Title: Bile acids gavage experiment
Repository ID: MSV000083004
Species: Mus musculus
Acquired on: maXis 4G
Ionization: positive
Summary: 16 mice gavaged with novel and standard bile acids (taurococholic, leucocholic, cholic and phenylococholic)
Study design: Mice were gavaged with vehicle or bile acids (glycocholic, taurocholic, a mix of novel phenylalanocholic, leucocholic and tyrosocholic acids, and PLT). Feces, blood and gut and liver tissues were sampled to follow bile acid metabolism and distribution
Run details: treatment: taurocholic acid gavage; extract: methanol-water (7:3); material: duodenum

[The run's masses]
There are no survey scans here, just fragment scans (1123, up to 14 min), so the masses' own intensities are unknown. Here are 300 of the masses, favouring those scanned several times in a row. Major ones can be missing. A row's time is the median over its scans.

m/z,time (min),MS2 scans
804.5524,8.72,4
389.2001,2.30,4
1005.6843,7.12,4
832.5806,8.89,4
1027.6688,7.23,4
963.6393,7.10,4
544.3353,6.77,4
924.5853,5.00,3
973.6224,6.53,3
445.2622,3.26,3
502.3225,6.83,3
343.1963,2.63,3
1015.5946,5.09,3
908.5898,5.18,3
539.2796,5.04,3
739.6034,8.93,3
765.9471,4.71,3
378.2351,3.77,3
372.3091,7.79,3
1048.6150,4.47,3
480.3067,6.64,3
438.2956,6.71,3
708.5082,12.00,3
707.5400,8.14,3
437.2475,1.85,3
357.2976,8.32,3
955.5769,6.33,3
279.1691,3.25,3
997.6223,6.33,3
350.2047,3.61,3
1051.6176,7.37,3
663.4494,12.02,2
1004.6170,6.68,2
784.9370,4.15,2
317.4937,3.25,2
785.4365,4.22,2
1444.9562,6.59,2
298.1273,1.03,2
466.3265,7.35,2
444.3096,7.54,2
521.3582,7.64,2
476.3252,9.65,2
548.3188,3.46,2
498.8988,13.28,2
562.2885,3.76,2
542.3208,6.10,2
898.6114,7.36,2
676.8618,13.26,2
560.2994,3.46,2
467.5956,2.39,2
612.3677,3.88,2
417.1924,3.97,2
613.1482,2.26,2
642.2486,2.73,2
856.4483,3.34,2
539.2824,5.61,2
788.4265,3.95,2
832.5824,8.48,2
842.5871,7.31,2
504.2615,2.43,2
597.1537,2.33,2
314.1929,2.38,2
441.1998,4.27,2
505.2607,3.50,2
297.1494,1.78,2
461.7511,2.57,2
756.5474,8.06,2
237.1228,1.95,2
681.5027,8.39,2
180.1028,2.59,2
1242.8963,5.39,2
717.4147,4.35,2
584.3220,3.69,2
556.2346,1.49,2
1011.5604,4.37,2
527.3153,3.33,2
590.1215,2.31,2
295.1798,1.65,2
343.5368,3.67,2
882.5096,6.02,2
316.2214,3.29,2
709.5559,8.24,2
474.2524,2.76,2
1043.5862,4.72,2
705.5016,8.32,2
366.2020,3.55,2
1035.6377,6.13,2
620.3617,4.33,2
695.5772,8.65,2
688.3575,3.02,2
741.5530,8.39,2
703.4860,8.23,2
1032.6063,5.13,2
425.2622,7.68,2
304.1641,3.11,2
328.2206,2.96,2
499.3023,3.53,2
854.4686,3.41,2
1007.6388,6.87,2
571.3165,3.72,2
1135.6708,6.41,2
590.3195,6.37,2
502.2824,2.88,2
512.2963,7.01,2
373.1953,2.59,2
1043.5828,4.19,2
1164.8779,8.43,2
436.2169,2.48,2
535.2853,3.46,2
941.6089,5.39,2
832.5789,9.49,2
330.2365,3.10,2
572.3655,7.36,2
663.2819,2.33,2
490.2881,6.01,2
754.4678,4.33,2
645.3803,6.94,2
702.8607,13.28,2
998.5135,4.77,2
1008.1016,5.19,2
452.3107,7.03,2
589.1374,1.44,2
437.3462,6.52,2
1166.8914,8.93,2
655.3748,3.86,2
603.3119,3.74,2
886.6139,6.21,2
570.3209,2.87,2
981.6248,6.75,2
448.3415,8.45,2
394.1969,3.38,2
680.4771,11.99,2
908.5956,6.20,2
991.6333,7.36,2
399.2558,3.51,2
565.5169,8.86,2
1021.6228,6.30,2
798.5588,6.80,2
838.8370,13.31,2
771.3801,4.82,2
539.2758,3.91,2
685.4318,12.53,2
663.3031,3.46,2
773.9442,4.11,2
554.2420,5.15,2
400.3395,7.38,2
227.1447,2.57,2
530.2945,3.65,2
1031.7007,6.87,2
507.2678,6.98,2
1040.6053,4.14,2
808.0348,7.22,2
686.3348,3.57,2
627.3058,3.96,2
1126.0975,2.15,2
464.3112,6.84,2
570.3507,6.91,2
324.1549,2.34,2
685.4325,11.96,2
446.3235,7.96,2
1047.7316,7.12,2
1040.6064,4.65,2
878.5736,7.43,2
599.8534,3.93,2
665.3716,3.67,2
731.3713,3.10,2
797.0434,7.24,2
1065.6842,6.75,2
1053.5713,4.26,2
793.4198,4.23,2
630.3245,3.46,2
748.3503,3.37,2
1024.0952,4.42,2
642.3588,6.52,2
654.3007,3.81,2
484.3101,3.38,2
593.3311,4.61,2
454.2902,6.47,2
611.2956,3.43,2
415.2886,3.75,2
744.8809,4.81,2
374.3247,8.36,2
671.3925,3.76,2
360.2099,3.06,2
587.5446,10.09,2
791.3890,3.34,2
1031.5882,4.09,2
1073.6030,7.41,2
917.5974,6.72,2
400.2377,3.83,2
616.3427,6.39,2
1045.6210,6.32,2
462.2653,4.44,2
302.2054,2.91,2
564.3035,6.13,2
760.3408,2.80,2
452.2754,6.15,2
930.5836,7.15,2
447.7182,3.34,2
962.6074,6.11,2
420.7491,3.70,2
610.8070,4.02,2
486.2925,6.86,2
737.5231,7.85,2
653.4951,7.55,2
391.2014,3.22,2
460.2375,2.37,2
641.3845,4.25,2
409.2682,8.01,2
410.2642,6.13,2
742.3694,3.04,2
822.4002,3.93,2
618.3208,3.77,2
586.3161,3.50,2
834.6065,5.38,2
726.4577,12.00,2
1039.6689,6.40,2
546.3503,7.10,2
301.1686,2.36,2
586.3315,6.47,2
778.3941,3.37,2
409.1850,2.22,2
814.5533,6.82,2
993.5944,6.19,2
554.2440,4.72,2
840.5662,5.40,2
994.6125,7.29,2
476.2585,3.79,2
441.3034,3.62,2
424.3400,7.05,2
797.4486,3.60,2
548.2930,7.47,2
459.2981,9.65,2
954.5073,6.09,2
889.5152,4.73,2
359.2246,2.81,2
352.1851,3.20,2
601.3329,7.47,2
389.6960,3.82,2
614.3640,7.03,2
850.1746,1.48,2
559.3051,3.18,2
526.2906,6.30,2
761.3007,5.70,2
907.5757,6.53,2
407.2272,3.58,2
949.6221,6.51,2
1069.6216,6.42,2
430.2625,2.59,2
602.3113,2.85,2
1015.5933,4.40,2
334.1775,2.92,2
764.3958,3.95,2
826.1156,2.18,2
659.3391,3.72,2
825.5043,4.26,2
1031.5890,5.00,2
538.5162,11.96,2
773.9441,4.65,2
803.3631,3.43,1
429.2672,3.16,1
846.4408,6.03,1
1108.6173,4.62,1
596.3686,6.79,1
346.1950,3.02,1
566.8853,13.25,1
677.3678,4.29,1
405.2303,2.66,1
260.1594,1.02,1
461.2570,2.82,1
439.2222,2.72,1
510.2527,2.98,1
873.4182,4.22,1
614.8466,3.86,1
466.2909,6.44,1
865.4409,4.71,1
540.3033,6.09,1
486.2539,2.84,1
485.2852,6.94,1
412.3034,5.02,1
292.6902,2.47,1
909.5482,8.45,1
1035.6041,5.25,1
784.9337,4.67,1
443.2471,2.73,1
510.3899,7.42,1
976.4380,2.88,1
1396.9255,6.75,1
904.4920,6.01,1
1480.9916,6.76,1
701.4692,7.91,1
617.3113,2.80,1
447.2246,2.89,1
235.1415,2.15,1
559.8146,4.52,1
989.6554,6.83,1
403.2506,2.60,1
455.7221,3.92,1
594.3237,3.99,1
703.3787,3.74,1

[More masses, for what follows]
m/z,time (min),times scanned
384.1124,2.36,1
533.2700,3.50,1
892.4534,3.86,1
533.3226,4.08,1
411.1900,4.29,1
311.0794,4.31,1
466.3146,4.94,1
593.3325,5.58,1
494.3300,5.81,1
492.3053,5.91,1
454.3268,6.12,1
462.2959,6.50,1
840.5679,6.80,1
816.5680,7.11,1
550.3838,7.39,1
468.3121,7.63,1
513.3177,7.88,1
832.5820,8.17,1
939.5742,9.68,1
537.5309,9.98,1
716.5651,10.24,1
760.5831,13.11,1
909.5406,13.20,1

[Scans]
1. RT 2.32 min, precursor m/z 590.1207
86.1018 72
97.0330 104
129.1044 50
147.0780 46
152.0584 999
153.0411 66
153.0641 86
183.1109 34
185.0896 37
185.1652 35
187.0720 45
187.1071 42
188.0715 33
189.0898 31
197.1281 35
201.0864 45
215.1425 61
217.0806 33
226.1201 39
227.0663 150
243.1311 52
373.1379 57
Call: Tentatively Nc1nc2c(ncn2C2OC(COP(=O)(O)OCC3OC(n4ccc(=O)[nH]c4=O)C(O)C3O)C(O)C2O)c(=O)[nH]1 or a related isomer (C19H24N7O13P, [M+H]+). Likely class: Purine nucleotides.
Structure candidates for C19H24N7O13P [M+H]+, most likely first:
- Nc1nc2c(ncn2C2OC(COP(=O)(O)OCC3OC(n4ccc(=O)[nH]c4=O)C(O)C3O)C(O)C2O)c(=O)[nH]1: 21%
- Nc1nc2c(ncn2C2OC(CO)C(OP(=O)(O)OCC3OC(n4ccc(=O)[nH]c4=O)C(O)C3O)C2O)c(=O)[nH]1: 15%
- Nc1nc2c(ncn2C2OC(COP(=O)(O)OC3C(CO)OC(n4ccc(=O)[nH]c4=O)C3O)C(O)C2O)c(=O)[nH]1: 8%
- N=c1nc(O)c2ncn(C3OC(COP(=O)(O)OC4C(O)C(CO)OC4n4ccc(O)nc4=O)C(O)C3O)c2[nH]1: 7%
- Nc1nc2c(ncn2C2OC(CO)C(O)C2OP(=O)(O)OC2C(O)C(CO)OC2n2ccc(=O)[nH]c2=O)c(=O)[nH]1: 5%
- something else: 44%

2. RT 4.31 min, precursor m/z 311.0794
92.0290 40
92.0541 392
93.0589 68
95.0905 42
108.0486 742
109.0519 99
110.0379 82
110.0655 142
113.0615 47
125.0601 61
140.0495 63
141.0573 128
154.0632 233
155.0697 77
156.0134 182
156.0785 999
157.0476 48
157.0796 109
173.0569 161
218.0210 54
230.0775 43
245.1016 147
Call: Assigned ions: 173.0569 C6H9N2O4+, 155.0697 C8H11O3+, 125.0601 C7H9O2+, 108.0486 C3H10NOS+, 92.0541 C3H10NS+. C12H14N4O4S, [M+H]+: Sulfadimethoxine or an isomer (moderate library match). COc1cc(NS(=O)(=O)c2ccc(N)cc2)nc(OC)n1 Ambiguous: Sulfadoxine (COc1ncnc(NS(=O)(=O)c2ccc(N)cc2)c1OC) fits too. (Benzene and substituted derivatives)

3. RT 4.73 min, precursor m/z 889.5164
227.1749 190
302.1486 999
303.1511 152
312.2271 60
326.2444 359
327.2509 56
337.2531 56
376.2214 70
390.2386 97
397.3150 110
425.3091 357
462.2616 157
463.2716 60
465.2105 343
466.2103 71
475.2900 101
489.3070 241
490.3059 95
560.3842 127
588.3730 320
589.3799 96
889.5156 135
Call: Assigned ions: 337.2531 C24H33O+, 327.2509 C15H31N6O2+, 326.2444 C17H32N3O3+, 227.1749 C12H23N2O2+. Tentatively CC(C)CC(N)C(=O)NC(CC(C)C)C(=O)NC(C(=O)NC(C(=O)NC(Cc1ccc(O)cc1)C(=O)N1CCCC1C(=O)NC(Cc1c[nH]c2ccccc12)C(=O)O)C(C)C)C(C)C or a related isomer (C47H68N8O9, [M+H]+). Likely class: Polypeptides.

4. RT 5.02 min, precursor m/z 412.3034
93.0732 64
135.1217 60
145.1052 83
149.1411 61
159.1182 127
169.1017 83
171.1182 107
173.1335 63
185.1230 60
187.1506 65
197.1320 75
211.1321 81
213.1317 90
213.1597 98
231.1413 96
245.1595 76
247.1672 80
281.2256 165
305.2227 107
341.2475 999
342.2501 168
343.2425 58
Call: Tentatively Norcholic acid, CC(CC(=O)O)C1CCC2C3C(O)CC4CC(O)CCC4(C)C3CC(O)C12C or a related isomer (C23H38O5, [M+NH4]+). Likely class: Steroids and steroid derivatives.
Structure candidates for C23H38O5 [M+NH4]+, most likely first:
- Norcholic acid, CC(CC(=O)O)C1CCC2C3C(O)CC4CC(O)CCC4(C)C3CC(O)C12C: 37%
- CC12CCC(O)CC1CC(O)C1C2CC(O)C2(C)C(CCCC(=O)O)CCC12: 14%
- COC(=O)C(C)C1CCC2C3C(O)CC4CC(O)CCC4(C)C3CC(O)C12C (in silico): 4%
- something else: 45%

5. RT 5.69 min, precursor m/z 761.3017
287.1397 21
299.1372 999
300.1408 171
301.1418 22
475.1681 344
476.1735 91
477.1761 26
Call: Tentatively Bilirubin glucuronide, C=CC1=C(C)C(=Cc2[nH]c(Cc3[nH]c(C=C4NC(=O)C(C)=C4C=C)c(C)c3CCC(=O)O)c(CCC(=O)OC3OC(C(=O)O)C(O)C(O)C3O)c2C)NC1=O or a related isomer (C39H44N4O12, [M+H]+). Likely class: Tetrapyrroles and derivatives.
Structure candidates for C39H44N4O12 [M+H]+, most likely first:
- Bilirubin glucuronide, C=CC1=C(C)C(=Cc2[nH]c(Cc3[nH]c(C=C4NC(=O)C(C)=C4C=C)c(C)c3CCC(=O)O)c(CCC(=O)OC3OC(C(=O)O)C(O)C(O)C3O)c2C)NC1=O: 23%
- mono(glucosyluronic acid)bilirubin, C=CC1=C(C)C(=Cc2[nH]c(Cc3[nH]c(C=C4NC(=O)C(C)=C4C=C)c(C)c3CCC(=O)OC3OC(C(=O)O)C(O)C(O)C3O)c(CCC(=O)O)c2C)NC1=O: 21%
- C=CC1=C(C)C(=Cc2[nH]c(Cc3[nH]c(C=C4NC(=O)C(C)=C4C=C)c(C)c3CCC(=O)O)c(CCC(=O)OC3C(O)C(O)OC(C(=O)O)C3O)c2C)NC1=O: 3%
- C=CC1=C(C)C(=Cc2[nH]c(Cc3[nH]c(C=C4NC(=O)C(C)=C4C=C)c(C)c3CCC(=O)O)c(CCC(=O)OC3C(O)OC(C(=O)O)C(O)C3O)c2C)NC1=O: 3%
- something else: 50%

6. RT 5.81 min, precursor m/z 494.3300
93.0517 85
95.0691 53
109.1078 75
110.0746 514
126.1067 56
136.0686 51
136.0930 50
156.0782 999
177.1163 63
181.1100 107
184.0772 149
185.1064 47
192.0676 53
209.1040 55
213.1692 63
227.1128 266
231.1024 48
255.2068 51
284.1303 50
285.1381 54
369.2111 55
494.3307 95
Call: Fragment formulas: 369.2111 C17H29N4O5+, 255.2068 C14H27N2O2+, 231.1024 C14H15O3+, 227.1128 C9H15N4O3+, 209.1040 C9H13N4O2+, 184.0772 C12H10NO+. Tentatively CCCCCCCCCCCCCC(=O)NCC(=O)NC(C)C(=O)NC(Cc1cnc[nH]1)C(=O)O or a related isomer (C25H43N5O5, [M+H]+). Likely class: Polypeptides.

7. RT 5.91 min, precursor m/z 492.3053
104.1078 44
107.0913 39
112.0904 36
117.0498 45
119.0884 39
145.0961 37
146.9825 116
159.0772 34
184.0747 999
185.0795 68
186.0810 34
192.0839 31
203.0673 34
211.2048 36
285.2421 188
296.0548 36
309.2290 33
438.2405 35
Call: Likely the lipid LPC 16:2 (C24H46NO7P, [M+H]+).

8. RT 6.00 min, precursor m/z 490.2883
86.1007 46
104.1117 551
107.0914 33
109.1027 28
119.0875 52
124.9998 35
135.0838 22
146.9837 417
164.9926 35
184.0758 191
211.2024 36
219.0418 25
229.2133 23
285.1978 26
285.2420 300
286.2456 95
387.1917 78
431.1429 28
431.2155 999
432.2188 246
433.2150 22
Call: Neutral losses: C3H9N to 431.2155. Assigned product ions: 431.2155 C19H37NaO7P+, 285.2420 C17H33O3+, 184.0758 C12H10NO+, 146.9837 C4H4O4P+. Tentatively the lipid LPC 14:0 (C22H46NO7P, [M+Na]+).

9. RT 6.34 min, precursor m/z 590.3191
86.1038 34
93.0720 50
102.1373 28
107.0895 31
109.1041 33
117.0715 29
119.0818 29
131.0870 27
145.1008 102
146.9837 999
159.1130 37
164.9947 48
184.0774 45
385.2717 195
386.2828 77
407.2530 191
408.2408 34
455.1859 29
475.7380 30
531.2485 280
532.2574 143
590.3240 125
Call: Neutral losses: C3H9N to 531.2485. Fragments: 531.2485 C27H41NaO7P+, 146.9837 C4H4O4P+, 145.1008 C11H13+. Tentatively the lipid LPC 22:6 (C30H50NO7P, [M+Na]+).

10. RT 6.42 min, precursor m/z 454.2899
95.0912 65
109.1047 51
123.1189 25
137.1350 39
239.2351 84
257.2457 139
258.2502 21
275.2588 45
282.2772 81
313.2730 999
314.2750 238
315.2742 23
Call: Fragments: 313.2730 C19H37O3+, 275.2588 C16H35O3+. Lipid: LPE 16:0 (C21H44NO7P, [M+H]+).

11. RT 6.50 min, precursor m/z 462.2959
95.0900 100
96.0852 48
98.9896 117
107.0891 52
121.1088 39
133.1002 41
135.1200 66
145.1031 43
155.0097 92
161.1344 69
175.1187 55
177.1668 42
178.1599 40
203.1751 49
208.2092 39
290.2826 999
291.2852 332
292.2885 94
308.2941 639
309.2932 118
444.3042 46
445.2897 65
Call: Likely the lipid LPE O-18:3 (C23H44NO6P, [M+H]+). A better scan would help confirm this.

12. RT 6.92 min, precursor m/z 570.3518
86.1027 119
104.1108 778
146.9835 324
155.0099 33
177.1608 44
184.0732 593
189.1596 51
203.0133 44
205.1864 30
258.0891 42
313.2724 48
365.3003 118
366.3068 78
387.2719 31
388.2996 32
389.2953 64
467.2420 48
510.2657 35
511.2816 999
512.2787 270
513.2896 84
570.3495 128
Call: Neutral losses: C3H9N to 511.2816. Tentatively the lipid LPC 20:2 (C28H54NO7P, [M+Na]+).

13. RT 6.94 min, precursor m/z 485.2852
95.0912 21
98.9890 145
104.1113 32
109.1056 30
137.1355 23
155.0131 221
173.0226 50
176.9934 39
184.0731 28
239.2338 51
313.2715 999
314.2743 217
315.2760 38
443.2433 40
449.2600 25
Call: C22H45O9P, seen as [M+H]+: LPG 16:0. Compound class: lysophosphatidylglycerol.

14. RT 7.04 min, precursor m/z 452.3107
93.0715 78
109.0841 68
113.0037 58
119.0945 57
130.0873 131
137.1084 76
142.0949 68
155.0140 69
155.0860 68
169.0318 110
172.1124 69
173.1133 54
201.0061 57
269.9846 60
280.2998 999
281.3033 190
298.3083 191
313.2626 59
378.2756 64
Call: Peaks explained: 280.2998 C19H38N+, 130.0873 C6H12NO2+. Tentatively the lipid LPE O-17:1 (C22H46NO6P, [M+H]+).

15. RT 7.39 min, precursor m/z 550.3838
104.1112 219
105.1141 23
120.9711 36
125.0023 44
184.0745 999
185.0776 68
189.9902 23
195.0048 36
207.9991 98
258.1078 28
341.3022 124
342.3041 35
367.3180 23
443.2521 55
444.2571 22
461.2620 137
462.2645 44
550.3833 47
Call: [M+H]+ of LPC 20:1, C28H56NO7P.

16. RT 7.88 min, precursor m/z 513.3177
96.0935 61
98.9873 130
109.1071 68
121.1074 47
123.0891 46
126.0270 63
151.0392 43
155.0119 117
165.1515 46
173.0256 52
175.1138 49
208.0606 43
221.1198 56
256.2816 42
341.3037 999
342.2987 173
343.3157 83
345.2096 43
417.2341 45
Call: Likely the lipid LPG 18:0 (C24H49O9P, [M+H]+). A better scan would help confirm this.

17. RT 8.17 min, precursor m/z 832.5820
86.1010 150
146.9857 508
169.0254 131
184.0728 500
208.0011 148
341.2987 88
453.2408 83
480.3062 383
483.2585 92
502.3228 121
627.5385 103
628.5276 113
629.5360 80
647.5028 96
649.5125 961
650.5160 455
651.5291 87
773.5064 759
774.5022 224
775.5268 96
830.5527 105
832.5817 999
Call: Likely the lipid PC 40:7 (C48H82NO8P, [M+H]+).

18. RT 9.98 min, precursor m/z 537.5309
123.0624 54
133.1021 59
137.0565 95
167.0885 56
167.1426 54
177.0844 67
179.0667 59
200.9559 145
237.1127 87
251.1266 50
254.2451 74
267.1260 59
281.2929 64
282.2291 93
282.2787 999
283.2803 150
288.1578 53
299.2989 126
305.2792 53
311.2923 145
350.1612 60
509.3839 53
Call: Tentatively N-[2-(hexadecanoylamino)ethyl]hexadecanamide, CCCCCCCCCCCCCCCC(=O)NCCNC(=O)CCCCCCCCCCCCCCC or a related isomer (C34H68N2O2, [M+H]+). Likely class: Fatty Acyls. A better scan would help confirm this.

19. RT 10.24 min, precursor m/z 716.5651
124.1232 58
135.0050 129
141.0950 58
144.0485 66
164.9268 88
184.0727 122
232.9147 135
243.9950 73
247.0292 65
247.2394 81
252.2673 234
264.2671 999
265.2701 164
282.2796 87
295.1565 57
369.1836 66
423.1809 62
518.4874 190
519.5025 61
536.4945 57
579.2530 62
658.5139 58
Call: Likely the lipid HexCer 34:1;O3 (C40H77NO9, [M+H]+).

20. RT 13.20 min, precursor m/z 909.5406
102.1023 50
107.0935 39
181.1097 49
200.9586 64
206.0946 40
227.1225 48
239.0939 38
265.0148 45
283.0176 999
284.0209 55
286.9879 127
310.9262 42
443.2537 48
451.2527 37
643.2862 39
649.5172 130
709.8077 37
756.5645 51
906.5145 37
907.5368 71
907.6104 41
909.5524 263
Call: Likely the lipid PI 38:4 (C47H83O13P, [M+Na]+).

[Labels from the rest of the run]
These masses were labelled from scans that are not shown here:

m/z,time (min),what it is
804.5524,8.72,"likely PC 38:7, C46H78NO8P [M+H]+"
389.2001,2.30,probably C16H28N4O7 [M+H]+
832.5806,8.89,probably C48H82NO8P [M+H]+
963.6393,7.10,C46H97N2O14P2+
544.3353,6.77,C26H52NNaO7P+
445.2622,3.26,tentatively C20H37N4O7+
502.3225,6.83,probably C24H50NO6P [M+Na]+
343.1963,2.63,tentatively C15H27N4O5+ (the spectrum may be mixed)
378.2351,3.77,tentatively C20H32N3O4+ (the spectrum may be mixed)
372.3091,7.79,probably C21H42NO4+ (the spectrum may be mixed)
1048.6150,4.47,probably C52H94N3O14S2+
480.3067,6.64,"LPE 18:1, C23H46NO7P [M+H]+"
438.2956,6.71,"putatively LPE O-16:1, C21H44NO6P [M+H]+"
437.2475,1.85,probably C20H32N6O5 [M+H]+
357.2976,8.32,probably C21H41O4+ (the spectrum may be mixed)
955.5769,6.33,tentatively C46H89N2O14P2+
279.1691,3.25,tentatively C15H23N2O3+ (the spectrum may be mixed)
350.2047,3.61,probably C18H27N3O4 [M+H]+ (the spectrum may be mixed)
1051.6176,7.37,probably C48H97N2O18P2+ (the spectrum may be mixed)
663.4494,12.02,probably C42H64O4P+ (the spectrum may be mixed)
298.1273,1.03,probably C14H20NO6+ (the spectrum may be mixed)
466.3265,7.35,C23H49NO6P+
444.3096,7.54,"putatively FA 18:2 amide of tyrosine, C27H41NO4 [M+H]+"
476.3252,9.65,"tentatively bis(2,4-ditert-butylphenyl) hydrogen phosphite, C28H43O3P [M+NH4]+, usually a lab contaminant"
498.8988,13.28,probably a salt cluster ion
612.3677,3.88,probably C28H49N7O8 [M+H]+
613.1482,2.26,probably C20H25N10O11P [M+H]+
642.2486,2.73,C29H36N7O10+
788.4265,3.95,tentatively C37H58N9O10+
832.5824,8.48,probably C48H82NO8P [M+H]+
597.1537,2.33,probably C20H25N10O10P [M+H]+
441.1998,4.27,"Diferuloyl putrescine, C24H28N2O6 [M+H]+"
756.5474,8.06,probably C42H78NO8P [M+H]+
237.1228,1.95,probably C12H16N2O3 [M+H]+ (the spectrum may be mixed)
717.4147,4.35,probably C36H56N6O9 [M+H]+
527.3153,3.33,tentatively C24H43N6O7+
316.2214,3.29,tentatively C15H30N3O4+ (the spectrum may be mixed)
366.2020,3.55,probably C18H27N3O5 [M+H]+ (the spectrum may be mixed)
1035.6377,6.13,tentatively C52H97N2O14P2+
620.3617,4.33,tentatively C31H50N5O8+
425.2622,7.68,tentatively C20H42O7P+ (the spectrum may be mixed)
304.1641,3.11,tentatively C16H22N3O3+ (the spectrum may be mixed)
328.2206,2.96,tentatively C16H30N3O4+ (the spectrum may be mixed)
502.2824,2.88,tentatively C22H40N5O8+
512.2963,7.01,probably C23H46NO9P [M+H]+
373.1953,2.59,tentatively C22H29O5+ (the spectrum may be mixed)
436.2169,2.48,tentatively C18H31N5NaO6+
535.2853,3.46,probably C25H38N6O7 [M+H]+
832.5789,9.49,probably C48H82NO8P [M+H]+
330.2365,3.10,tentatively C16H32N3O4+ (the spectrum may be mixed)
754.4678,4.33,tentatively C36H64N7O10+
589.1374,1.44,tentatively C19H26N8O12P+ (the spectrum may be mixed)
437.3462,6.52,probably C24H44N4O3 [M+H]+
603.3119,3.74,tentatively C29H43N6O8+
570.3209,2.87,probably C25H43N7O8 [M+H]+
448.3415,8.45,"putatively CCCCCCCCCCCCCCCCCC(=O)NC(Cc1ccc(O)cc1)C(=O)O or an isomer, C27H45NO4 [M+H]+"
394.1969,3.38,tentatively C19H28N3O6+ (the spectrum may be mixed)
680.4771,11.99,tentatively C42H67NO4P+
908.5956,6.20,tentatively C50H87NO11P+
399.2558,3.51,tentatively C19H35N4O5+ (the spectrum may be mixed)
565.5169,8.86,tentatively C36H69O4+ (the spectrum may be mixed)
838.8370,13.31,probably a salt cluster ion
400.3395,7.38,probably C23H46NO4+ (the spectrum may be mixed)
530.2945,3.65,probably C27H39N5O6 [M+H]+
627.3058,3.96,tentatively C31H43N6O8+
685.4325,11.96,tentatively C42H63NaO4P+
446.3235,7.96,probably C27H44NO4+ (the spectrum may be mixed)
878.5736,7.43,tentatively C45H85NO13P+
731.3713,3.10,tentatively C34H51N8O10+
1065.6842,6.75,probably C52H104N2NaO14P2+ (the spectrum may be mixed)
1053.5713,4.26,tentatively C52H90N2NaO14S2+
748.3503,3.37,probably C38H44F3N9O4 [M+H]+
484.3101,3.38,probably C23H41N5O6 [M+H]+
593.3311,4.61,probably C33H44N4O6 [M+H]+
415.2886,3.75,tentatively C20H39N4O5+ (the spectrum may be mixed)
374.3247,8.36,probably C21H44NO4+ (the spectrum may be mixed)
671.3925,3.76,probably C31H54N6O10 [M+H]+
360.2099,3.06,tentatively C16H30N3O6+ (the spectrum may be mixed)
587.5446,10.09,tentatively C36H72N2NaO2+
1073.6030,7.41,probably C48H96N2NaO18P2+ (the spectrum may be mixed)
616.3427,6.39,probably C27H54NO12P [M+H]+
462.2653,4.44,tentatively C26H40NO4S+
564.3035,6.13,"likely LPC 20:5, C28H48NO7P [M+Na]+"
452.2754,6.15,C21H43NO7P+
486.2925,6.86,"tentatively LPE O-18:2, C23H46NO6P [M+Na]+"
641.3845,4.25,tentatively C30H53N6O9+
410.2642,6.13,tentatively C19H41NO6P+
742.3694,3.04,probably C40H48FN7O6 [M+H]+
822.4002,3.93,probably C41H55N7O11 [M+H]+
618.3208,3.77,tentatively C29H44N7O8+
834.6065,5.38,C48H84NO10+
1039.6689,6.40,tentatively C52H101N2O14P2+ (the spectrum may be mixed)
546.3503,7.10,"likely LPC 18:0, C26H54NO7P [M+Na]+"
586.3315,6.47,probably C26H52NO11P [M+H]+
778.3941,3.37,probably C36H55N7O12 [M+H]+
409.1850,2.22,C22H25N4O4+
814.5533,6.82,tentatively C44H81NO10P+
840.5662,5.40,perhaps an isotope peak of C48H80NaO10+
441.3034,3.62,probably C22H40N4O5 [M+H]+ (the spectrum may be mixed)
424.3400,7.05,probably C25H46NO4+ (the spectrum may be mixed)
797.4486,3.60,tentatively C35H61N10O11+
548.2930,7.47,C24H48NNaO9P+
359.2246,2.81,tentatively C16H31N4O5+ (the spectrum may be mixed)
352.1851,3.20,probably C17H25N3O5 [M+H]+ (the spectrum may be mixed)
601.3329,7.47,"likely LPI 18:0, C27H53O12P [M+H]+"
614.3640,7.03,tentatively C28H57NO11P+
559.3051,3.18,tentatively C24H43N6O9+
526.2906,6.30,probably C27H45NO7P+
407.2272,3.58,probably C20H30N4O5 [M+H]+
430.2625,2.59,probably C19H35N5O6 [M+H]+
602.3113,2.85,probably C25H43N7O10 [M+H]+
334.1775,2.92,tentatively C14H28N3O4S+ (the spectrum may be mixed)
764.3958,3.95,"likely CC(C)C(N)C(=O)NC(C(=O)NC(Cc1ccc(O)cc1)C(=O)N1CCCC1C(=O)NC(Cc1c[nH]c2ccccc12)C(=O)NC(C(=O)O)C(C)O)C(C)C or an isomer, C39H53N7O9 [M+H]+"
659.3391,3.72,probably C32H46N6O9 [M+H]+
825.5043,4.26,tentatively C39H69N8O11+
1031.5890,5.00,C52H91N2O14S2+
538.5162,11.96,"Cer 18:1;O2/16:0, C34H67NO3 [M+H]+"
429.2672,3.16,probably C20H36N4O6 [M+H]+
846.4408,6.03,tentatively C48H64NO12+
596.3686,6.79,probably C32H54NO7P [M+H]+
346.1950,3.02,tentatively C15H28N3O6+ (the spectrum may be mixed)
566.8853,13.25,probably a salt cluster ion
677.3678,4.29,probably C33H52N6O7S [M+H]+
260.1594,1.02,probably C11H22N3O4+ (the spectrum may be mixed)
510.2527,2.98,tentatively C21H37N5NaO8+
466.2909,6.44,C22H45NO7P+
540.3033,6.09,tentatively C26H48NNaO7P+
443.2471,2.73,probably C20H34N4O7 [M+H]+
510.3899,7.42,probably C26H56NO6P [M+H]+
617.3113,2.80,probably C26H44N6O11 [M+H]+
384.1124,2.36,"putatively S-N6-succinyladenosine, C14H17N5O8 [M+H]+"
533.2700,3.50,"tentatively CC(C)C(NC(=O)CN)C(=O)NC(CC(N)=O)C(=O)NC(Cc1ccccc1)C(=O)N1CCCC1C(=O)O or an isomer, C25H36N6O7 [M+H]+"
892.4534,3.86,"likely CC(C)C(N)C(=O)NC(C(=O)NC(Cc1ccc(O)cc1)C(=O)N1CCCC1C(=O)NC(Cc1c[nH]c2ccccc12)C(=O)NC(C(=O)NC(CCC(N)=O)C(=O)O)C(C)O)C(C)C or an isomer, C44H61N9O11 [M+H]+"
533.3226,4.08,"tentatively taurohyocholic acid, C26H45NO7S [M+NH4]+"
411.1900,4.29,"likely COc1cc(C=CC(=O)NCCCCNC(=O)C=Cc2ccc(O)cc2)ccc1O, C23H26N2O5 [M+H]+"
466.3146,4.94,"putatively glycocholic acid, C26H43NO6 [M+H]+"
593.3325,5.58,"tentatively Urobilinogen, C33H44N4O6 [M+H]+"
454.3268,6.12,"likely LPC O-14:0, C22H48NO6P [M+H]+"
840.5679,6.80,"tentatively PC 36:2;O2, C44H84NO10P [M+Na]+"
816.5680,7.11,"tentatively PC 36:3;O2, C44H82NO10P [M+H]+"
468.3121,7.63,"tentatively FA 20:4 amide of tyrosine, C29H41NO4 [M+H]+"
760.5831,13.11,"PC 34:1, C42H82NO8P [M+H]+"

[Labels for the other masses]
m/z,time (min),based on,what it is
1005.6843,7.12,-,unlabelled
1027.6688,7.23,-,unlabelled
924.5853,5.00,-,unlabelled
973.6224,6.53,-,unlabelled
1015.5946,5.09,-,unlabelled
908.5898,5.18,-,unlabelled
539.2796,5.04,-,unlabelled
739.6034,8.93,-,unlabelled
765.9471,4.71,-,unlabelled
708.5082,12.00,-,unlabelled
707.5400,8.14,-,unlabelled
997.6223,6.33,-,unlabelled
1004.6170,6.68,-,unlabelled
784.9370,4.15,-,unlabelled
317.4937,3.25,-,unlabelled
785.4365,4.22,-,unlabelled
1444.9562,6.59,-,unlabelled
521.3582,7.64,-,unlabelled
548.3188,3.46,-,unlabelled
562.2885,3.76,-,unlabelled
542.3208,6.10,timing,probably [M+H]+ of the molecule that gives 564.3035 (likely LPC 20:5)
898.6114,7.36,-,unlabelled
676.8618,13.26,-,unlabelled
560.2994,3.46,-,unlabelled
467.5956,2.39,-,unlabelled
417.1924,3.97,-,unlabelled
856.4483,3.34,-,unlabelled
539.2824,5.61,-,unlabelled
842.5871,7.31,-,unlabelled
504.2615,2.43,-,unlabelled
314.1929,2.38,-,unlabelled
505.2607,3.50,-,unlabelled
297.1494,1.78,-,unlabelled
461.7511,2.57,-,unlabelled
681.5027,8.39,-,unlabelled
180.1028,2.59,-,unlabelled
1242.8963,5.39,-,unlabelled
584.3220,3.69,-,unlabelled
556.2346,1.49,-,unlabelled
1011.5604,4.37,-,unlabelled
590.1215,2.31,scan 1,"tentatively Nc1nc2c(ncn2C2OC(COP(=O)(O)OCC3OC(n4ccc(=O)[nH]c4=O)C(O)C3O)C(O)C2O)c(=O)[nH]1 or an isomer, C19H24N7O13P [M+H]+"
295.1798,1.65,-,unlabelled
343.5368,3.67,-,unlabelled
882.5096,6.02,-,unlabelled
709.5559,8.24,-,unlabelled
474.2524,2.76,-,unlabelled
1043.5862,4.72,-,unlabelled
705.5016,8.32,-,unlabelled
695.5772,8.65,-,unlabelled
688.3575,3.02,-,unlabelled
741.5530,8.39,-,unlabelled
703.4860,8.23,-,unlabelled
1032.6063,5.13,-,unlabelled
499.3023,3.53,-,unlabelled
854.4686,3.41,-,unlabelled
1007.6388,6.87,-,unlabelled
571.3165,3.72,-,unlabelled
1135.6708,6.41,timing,probably [2M+H]+ of the molecule that gives 590.3195 (tentatively LPC 22:6)
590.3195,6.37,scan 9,"tentatively LPC 22:6, C30H50NO7P [M+Na]+"
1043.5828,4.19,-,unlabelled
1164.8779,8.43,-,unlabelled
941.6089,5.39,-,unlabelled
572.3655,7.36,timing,probably [M+Na]+ of the molecule that gives 550.3838 (LPC 20:1)
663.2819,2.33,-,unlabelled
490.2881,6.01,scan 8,"tentatively LPC 14:0, C22H46NO7P [M+Na]+"
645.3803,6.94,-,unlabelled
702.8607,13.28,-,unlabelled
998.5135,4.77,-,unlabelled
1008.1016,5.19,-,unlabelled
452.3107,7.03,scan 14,"tentatively LPE O-17:1, C22H46NO6P [M+H]+"
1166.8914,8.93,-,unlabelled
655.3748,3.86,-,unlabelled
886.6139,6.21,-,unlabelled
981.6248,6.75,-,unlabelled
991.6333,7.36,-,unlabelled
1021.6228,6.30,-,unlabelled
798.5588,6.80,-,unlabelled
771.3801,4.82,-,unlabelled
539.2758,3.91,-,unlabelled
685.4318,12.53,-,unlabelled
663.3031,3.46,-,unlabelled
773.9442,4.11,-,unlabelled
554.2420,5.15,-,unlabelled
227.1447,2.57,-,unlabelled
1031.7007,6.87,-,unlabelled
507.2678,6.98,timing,probably [M+Na]+ of the molecule that gives 485.2852 (putatively LPG 16:0)
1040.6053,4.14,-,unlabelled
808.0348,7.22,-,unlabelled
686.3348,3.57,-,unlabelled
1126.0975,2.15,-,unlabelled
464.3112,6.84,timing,probably [M+H]+ of the molecule that gives 486.2925 (tentatively LPE O-18:2)
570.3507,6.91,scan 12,"tentatively LPC 20:2, C28H54NO7P [M+Na]+"
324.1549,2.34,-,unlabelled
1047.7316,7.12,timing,probably [2M+H]+ of the molecule that gives 546.3503 (likely LPC 18:0)
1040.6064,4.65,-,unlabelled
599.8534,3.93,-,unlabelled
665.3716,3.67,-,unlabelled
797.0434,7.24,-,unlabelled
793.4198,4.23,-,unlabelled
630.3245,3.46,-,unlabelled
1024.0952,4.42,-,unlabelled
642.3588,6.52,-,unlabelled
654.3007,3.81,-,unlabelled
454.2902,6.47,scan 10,"LPE 16:0, C21H44NO7P [M+H]+"
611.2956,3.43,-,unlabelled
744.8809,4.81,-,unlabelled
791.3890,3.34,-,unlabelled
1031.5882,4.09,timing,probably [2M+H]+ of the molecule that gives 533.3226 (tentatively taurohyocholic acid)
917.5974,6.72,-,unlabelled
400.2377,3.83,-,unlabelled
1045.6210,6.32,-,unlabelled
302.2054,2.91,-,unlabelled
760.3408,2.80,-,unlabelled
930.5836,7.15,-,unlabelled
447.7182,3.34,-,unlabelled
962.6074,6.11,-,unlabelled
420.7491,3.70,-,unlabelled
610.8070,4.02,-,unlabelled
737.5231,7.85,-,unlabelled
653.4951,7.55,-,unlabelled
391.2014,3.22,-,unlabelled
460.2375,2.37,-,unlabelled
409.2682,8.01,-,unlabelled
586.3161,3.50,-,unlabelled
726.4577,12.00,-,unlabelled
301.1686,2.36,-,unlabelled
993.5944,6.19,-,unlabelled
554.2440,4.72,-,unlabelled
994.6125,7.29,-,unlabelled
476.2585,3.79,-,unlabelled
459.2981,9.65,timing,"probably [M+H]+ of the molecule that gives 476.3252 (C28H43O3P), usually a lab contaminant"
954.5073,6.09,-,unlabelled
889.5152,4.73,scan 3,"tentatively CC(C)CC(N)C(=O)NC(CC(C)C)C(=O)NC(C(=O)NC(C(=O)NC(Cc1ccc(O)cc1)C(=O)N1CCCC1C(=O)NC(Cc1c[nH]c2ccccc12)C(=O)O)C(C)C)C(C)C or an isomer, C47H68N8O9 [M+H]+"
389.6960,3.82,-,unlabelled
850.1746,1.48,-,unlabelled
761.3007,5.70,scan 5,"tentatively Bilirubin glucuronide or an isomer, C39H44N4O12 [M+H]+"
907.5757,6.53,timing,probably [2M+H]+ of the molecule that gives 454.2902 (LPE 16:0)
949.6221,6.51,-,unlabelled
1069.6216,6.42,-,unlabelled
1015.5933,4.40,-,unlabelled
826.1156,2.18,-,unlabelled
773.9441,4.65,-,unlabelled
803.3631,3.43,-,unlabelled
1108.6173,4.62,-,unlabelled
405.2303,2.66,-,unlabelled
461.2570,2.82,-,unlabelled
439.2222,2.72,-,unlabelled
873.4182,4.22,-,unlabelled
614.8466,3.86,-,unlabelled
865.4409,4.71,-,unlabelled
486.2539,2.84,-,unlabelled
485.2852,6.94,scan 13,"putatively LPG 16:0, C22H45O9P [M+H]+"
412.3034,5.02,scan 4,"tentatively Norcholic acid or an isomer, C23H38O5 [M+NH4]+"
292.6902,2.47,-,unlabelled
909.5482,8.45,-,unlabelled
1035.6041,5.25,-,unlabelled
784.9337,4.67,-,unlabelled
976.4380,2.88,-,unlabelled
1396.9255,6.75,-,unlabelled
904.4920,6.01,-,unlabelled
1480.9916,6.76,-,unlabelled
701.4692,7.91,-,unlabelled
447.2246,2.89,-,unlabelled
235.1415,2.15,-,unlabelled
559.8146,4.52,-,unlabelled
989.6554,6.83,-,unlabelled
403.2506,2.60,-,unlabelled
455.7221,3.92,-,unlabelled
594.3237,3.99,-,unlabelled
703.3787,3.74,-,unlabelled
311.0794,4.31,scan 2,"tentatively Sulfadimethoxine or an isomer, C12H14N4O4S [M+H]+, often an added standard"
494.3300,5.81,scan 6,"tentatively CCCCCCCCCCCCCC(=O)NCC(=O)NC(C)C(=O)NC(Cc1cnc[nH]1)C(=O)O or an isomer, C25H43N5O5 [M+H]+"
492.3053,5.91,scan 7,"likely LPC 16:2, C24H46NO7P [M+H]+"
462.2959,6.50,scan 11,"likely LPE O-18:3, C23H44NO6P [M+H]+"
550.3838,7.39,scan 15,"LPC 20:1, C28H56NO7P [M+H]+"
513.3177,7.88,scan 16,"likely LPG 18:0, C24H49O9P [M+H]+"
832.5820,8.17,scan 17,"likely PC 40:7, C48H82NO8P [M+H]+"
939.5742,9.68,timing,"probably [2M+Na]+ of the molecule that gives 476.3252 (C28H43O3P), usually a lab contaminant"
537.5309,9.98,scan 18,"tentatively N-[2-(hexadecanoylamino)ethyl]hexadecanamide or an isomer, C34H68N2O2 [M+H]+, usually a lab contaminant"
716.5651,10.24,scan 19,"likely HexCer 34:1;O3, C40H77NO9 [M+H]+"
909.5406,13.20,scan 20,"likely PI 38:4, C47H83O13P [M+Na]+"

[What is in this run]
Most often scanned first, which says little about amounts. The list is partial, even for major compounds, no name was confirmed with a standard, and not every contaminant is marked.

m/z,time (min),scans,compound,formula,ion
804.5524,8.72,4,likely PC 38:7,C46H78NO8P,[M+H]+
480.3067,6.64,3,LPE 18:1,C23H46NO7P,[M+H]+
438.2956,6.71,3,putatively LPE O-16:1,C21H44NO6P,[M+H]+
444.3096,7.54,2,putatively FA 18:2 amide of tyrosine,C27H41NO4,[M+H]+
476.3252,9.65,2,"tentatively bis(2,4-ditert-butylphenyl) hydrogen phosphite, usually a lab contaminant",C28H43O3P,[M+NH4]+
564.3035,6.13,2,likely LPC 20:5,C28H48NO7P,[M+Na]+
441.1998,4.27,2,Diferuloyl putrescine,C24H28N2O6,[M+H]+
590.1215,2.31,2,tentatively Nc1nc2c(ncn2C2OC(COP(=O)(O)OCC3OC(n4ccc(=O)[nH]c4=O)C(O)C3O)C(O)C2O)c(=O)[nH]1 or an isomer,C19H24N7O13P,[M+H]+
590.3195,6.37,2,tentatively LPC 22:6,C30H50NO7P,[M+Na]+
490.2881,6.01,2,tentatively LPC 14:0,C22H46NO7P,[M+Na]+
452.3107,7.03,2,tentatively LPE O-17:1,C22H46NO6P,[M+H]+
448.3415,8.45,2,putatively CCCCCCCCCCCCCCCCCC(=O)NC(Cc1ccc(O)cc1)C(=O)O or an isomer,C27H45NO4,[M+H]+
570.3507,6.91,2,tentatively LPC 20:2,C28H54NO7P,[M+Na]+
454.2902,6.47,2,LPE 16:0,C21H44NO7P,[M+H]+
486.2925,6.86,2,tentatively LPE O-18:2,C23H46NO6P,[M+Na]+
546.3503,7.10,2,likely LPC 18:0,C26H54NO7P,[M+Na]+
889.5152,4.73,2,tentatively CC(C)CC(N)C(=O)NC(CC(C)C)C(=O)NC(C(=O)NC(C(=O)NC(Cc1ccc(O)cc1)C(=O)N1CCCC1C(=O)NC(Cc1c[nH]c2ccccc12)C(=O)O)C(C)C)C(C)C or an isomer,C47H68N8O9,[M+H]+
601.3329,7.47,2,likely LPI 18:0,C27H53O12P,[M+H]+
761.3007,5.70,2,tentatively Bilirubin glucuronide or an isomer,C39H44N4O12,[M+H]+
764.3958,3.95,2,likely CC(C)C(N)C(=O)NC(C(=O)NC(Cc1ccc(O)cc1)C(=O)N1CCCC1C(=O)NC(Cc1c[nH]c2ccccc12)C(=O)NC(C(=O)O)C(C)O)C(C)C or an isomer,C39H53N7O9,[M+H]+
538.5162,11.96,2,Cer 18:1;O2/16:0,C34H67NO3,[M+H]+
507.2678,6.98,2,putatively LPG 16:0,C22H45O9P,probably [M+Na]+
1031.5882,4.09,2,tentatively taurohyocholic acid,C26H45NO7S,probably [2M+H]+
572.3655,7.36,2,LPC 20:1,C28H56NO7P,probably [M+Na]+
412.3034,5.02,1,tentatively Norcholic acid or an isomer,C23H38O5,[M+NH4]+
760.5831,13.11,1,PC 34:1,C42H82NO8P,[M+H]+
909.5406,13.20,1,likely PI 38:4,C47H83O13P,[M+Na]+
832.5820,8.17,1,likely PC 40:7,C48H82NO8P,[M+H]+
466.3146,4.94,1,putatively glycocholic acid,C26H43NO6,[M+H]+
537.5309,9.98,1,"tentatively N-[2-(hexadecanoylamino)ethyl]hexadecanamide or an isomer, usually a lab contaminant",C34H68N2O2,[M+H]+
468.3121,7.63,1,tentatively FA 20:4 amide of tyrosine,C29H41NO4,[M+H]+
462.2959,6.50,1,likely LPE O-18:3,C23H44NO6P,[M+H]+
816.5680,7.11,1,tentatively PC 36:3;O2,C44H82NO10P,[M+H]+
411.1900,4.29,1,likely COc1cc(C=CC(=O)NCCCCNC(=O)C=Cc2ccc(O)cc2)ccc1O,C23H26N2O5,[M+H]+
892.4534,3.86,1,likely CC(C)C(N)C(=O)NC(C(=O)NC(Cc1ccc(O)cc1)C(=O)N1CCCC1C(=O)NC(Cc1c[nH]c2ccccc12)C(=O)NC(C(=O)NC(CCC(N)=O)C(=O)O)C(C)O)C(C)C or an isomer,C44H61N9O11,[M+H]+
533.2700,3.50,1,tentatively CC(C)C(NC(=O)CN)C(=O)NC(CC(N)=O)C(=O)NC(Cc1ccccc1)C(=O)N1CCCC1C(=O)O or an isomer,C25H36N6O7,[M+H]+
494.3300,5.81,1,tentatively CCCCCCCCCCCCCC(=O)NCC(=O)NC(C)C(=O)NC(Cc1cnc[nH]1)C(=O)O or an isomer,C25H43N5O5,[M+H]+
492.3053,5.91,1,likely LPC 16:2,C24H46NO7P,[M+H]+
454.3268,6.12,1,likely LPC O-14:0,C22H48NO6P,[M+H]+
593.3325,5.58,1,tentatively Urobilinogen,C33H44N4O6,[M+H]+
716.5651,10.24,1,likely HexCer 34:1;O3,C40H77NO9,[M+H]+
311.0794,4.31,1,"tentatively Sulfadimethoxine or an isomer, often an added standard",C12H14N4O4S,[M+H]+
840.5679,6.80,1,tentatively PC 36:2;O2,C44H84NO10P,[M+Na]+
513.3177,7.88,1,likely LPG 18:0,C24H49O9P,[M+H]+
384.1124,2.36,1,putatively S-N6-succinyladenosine,C14H17N5O8,[M+H]+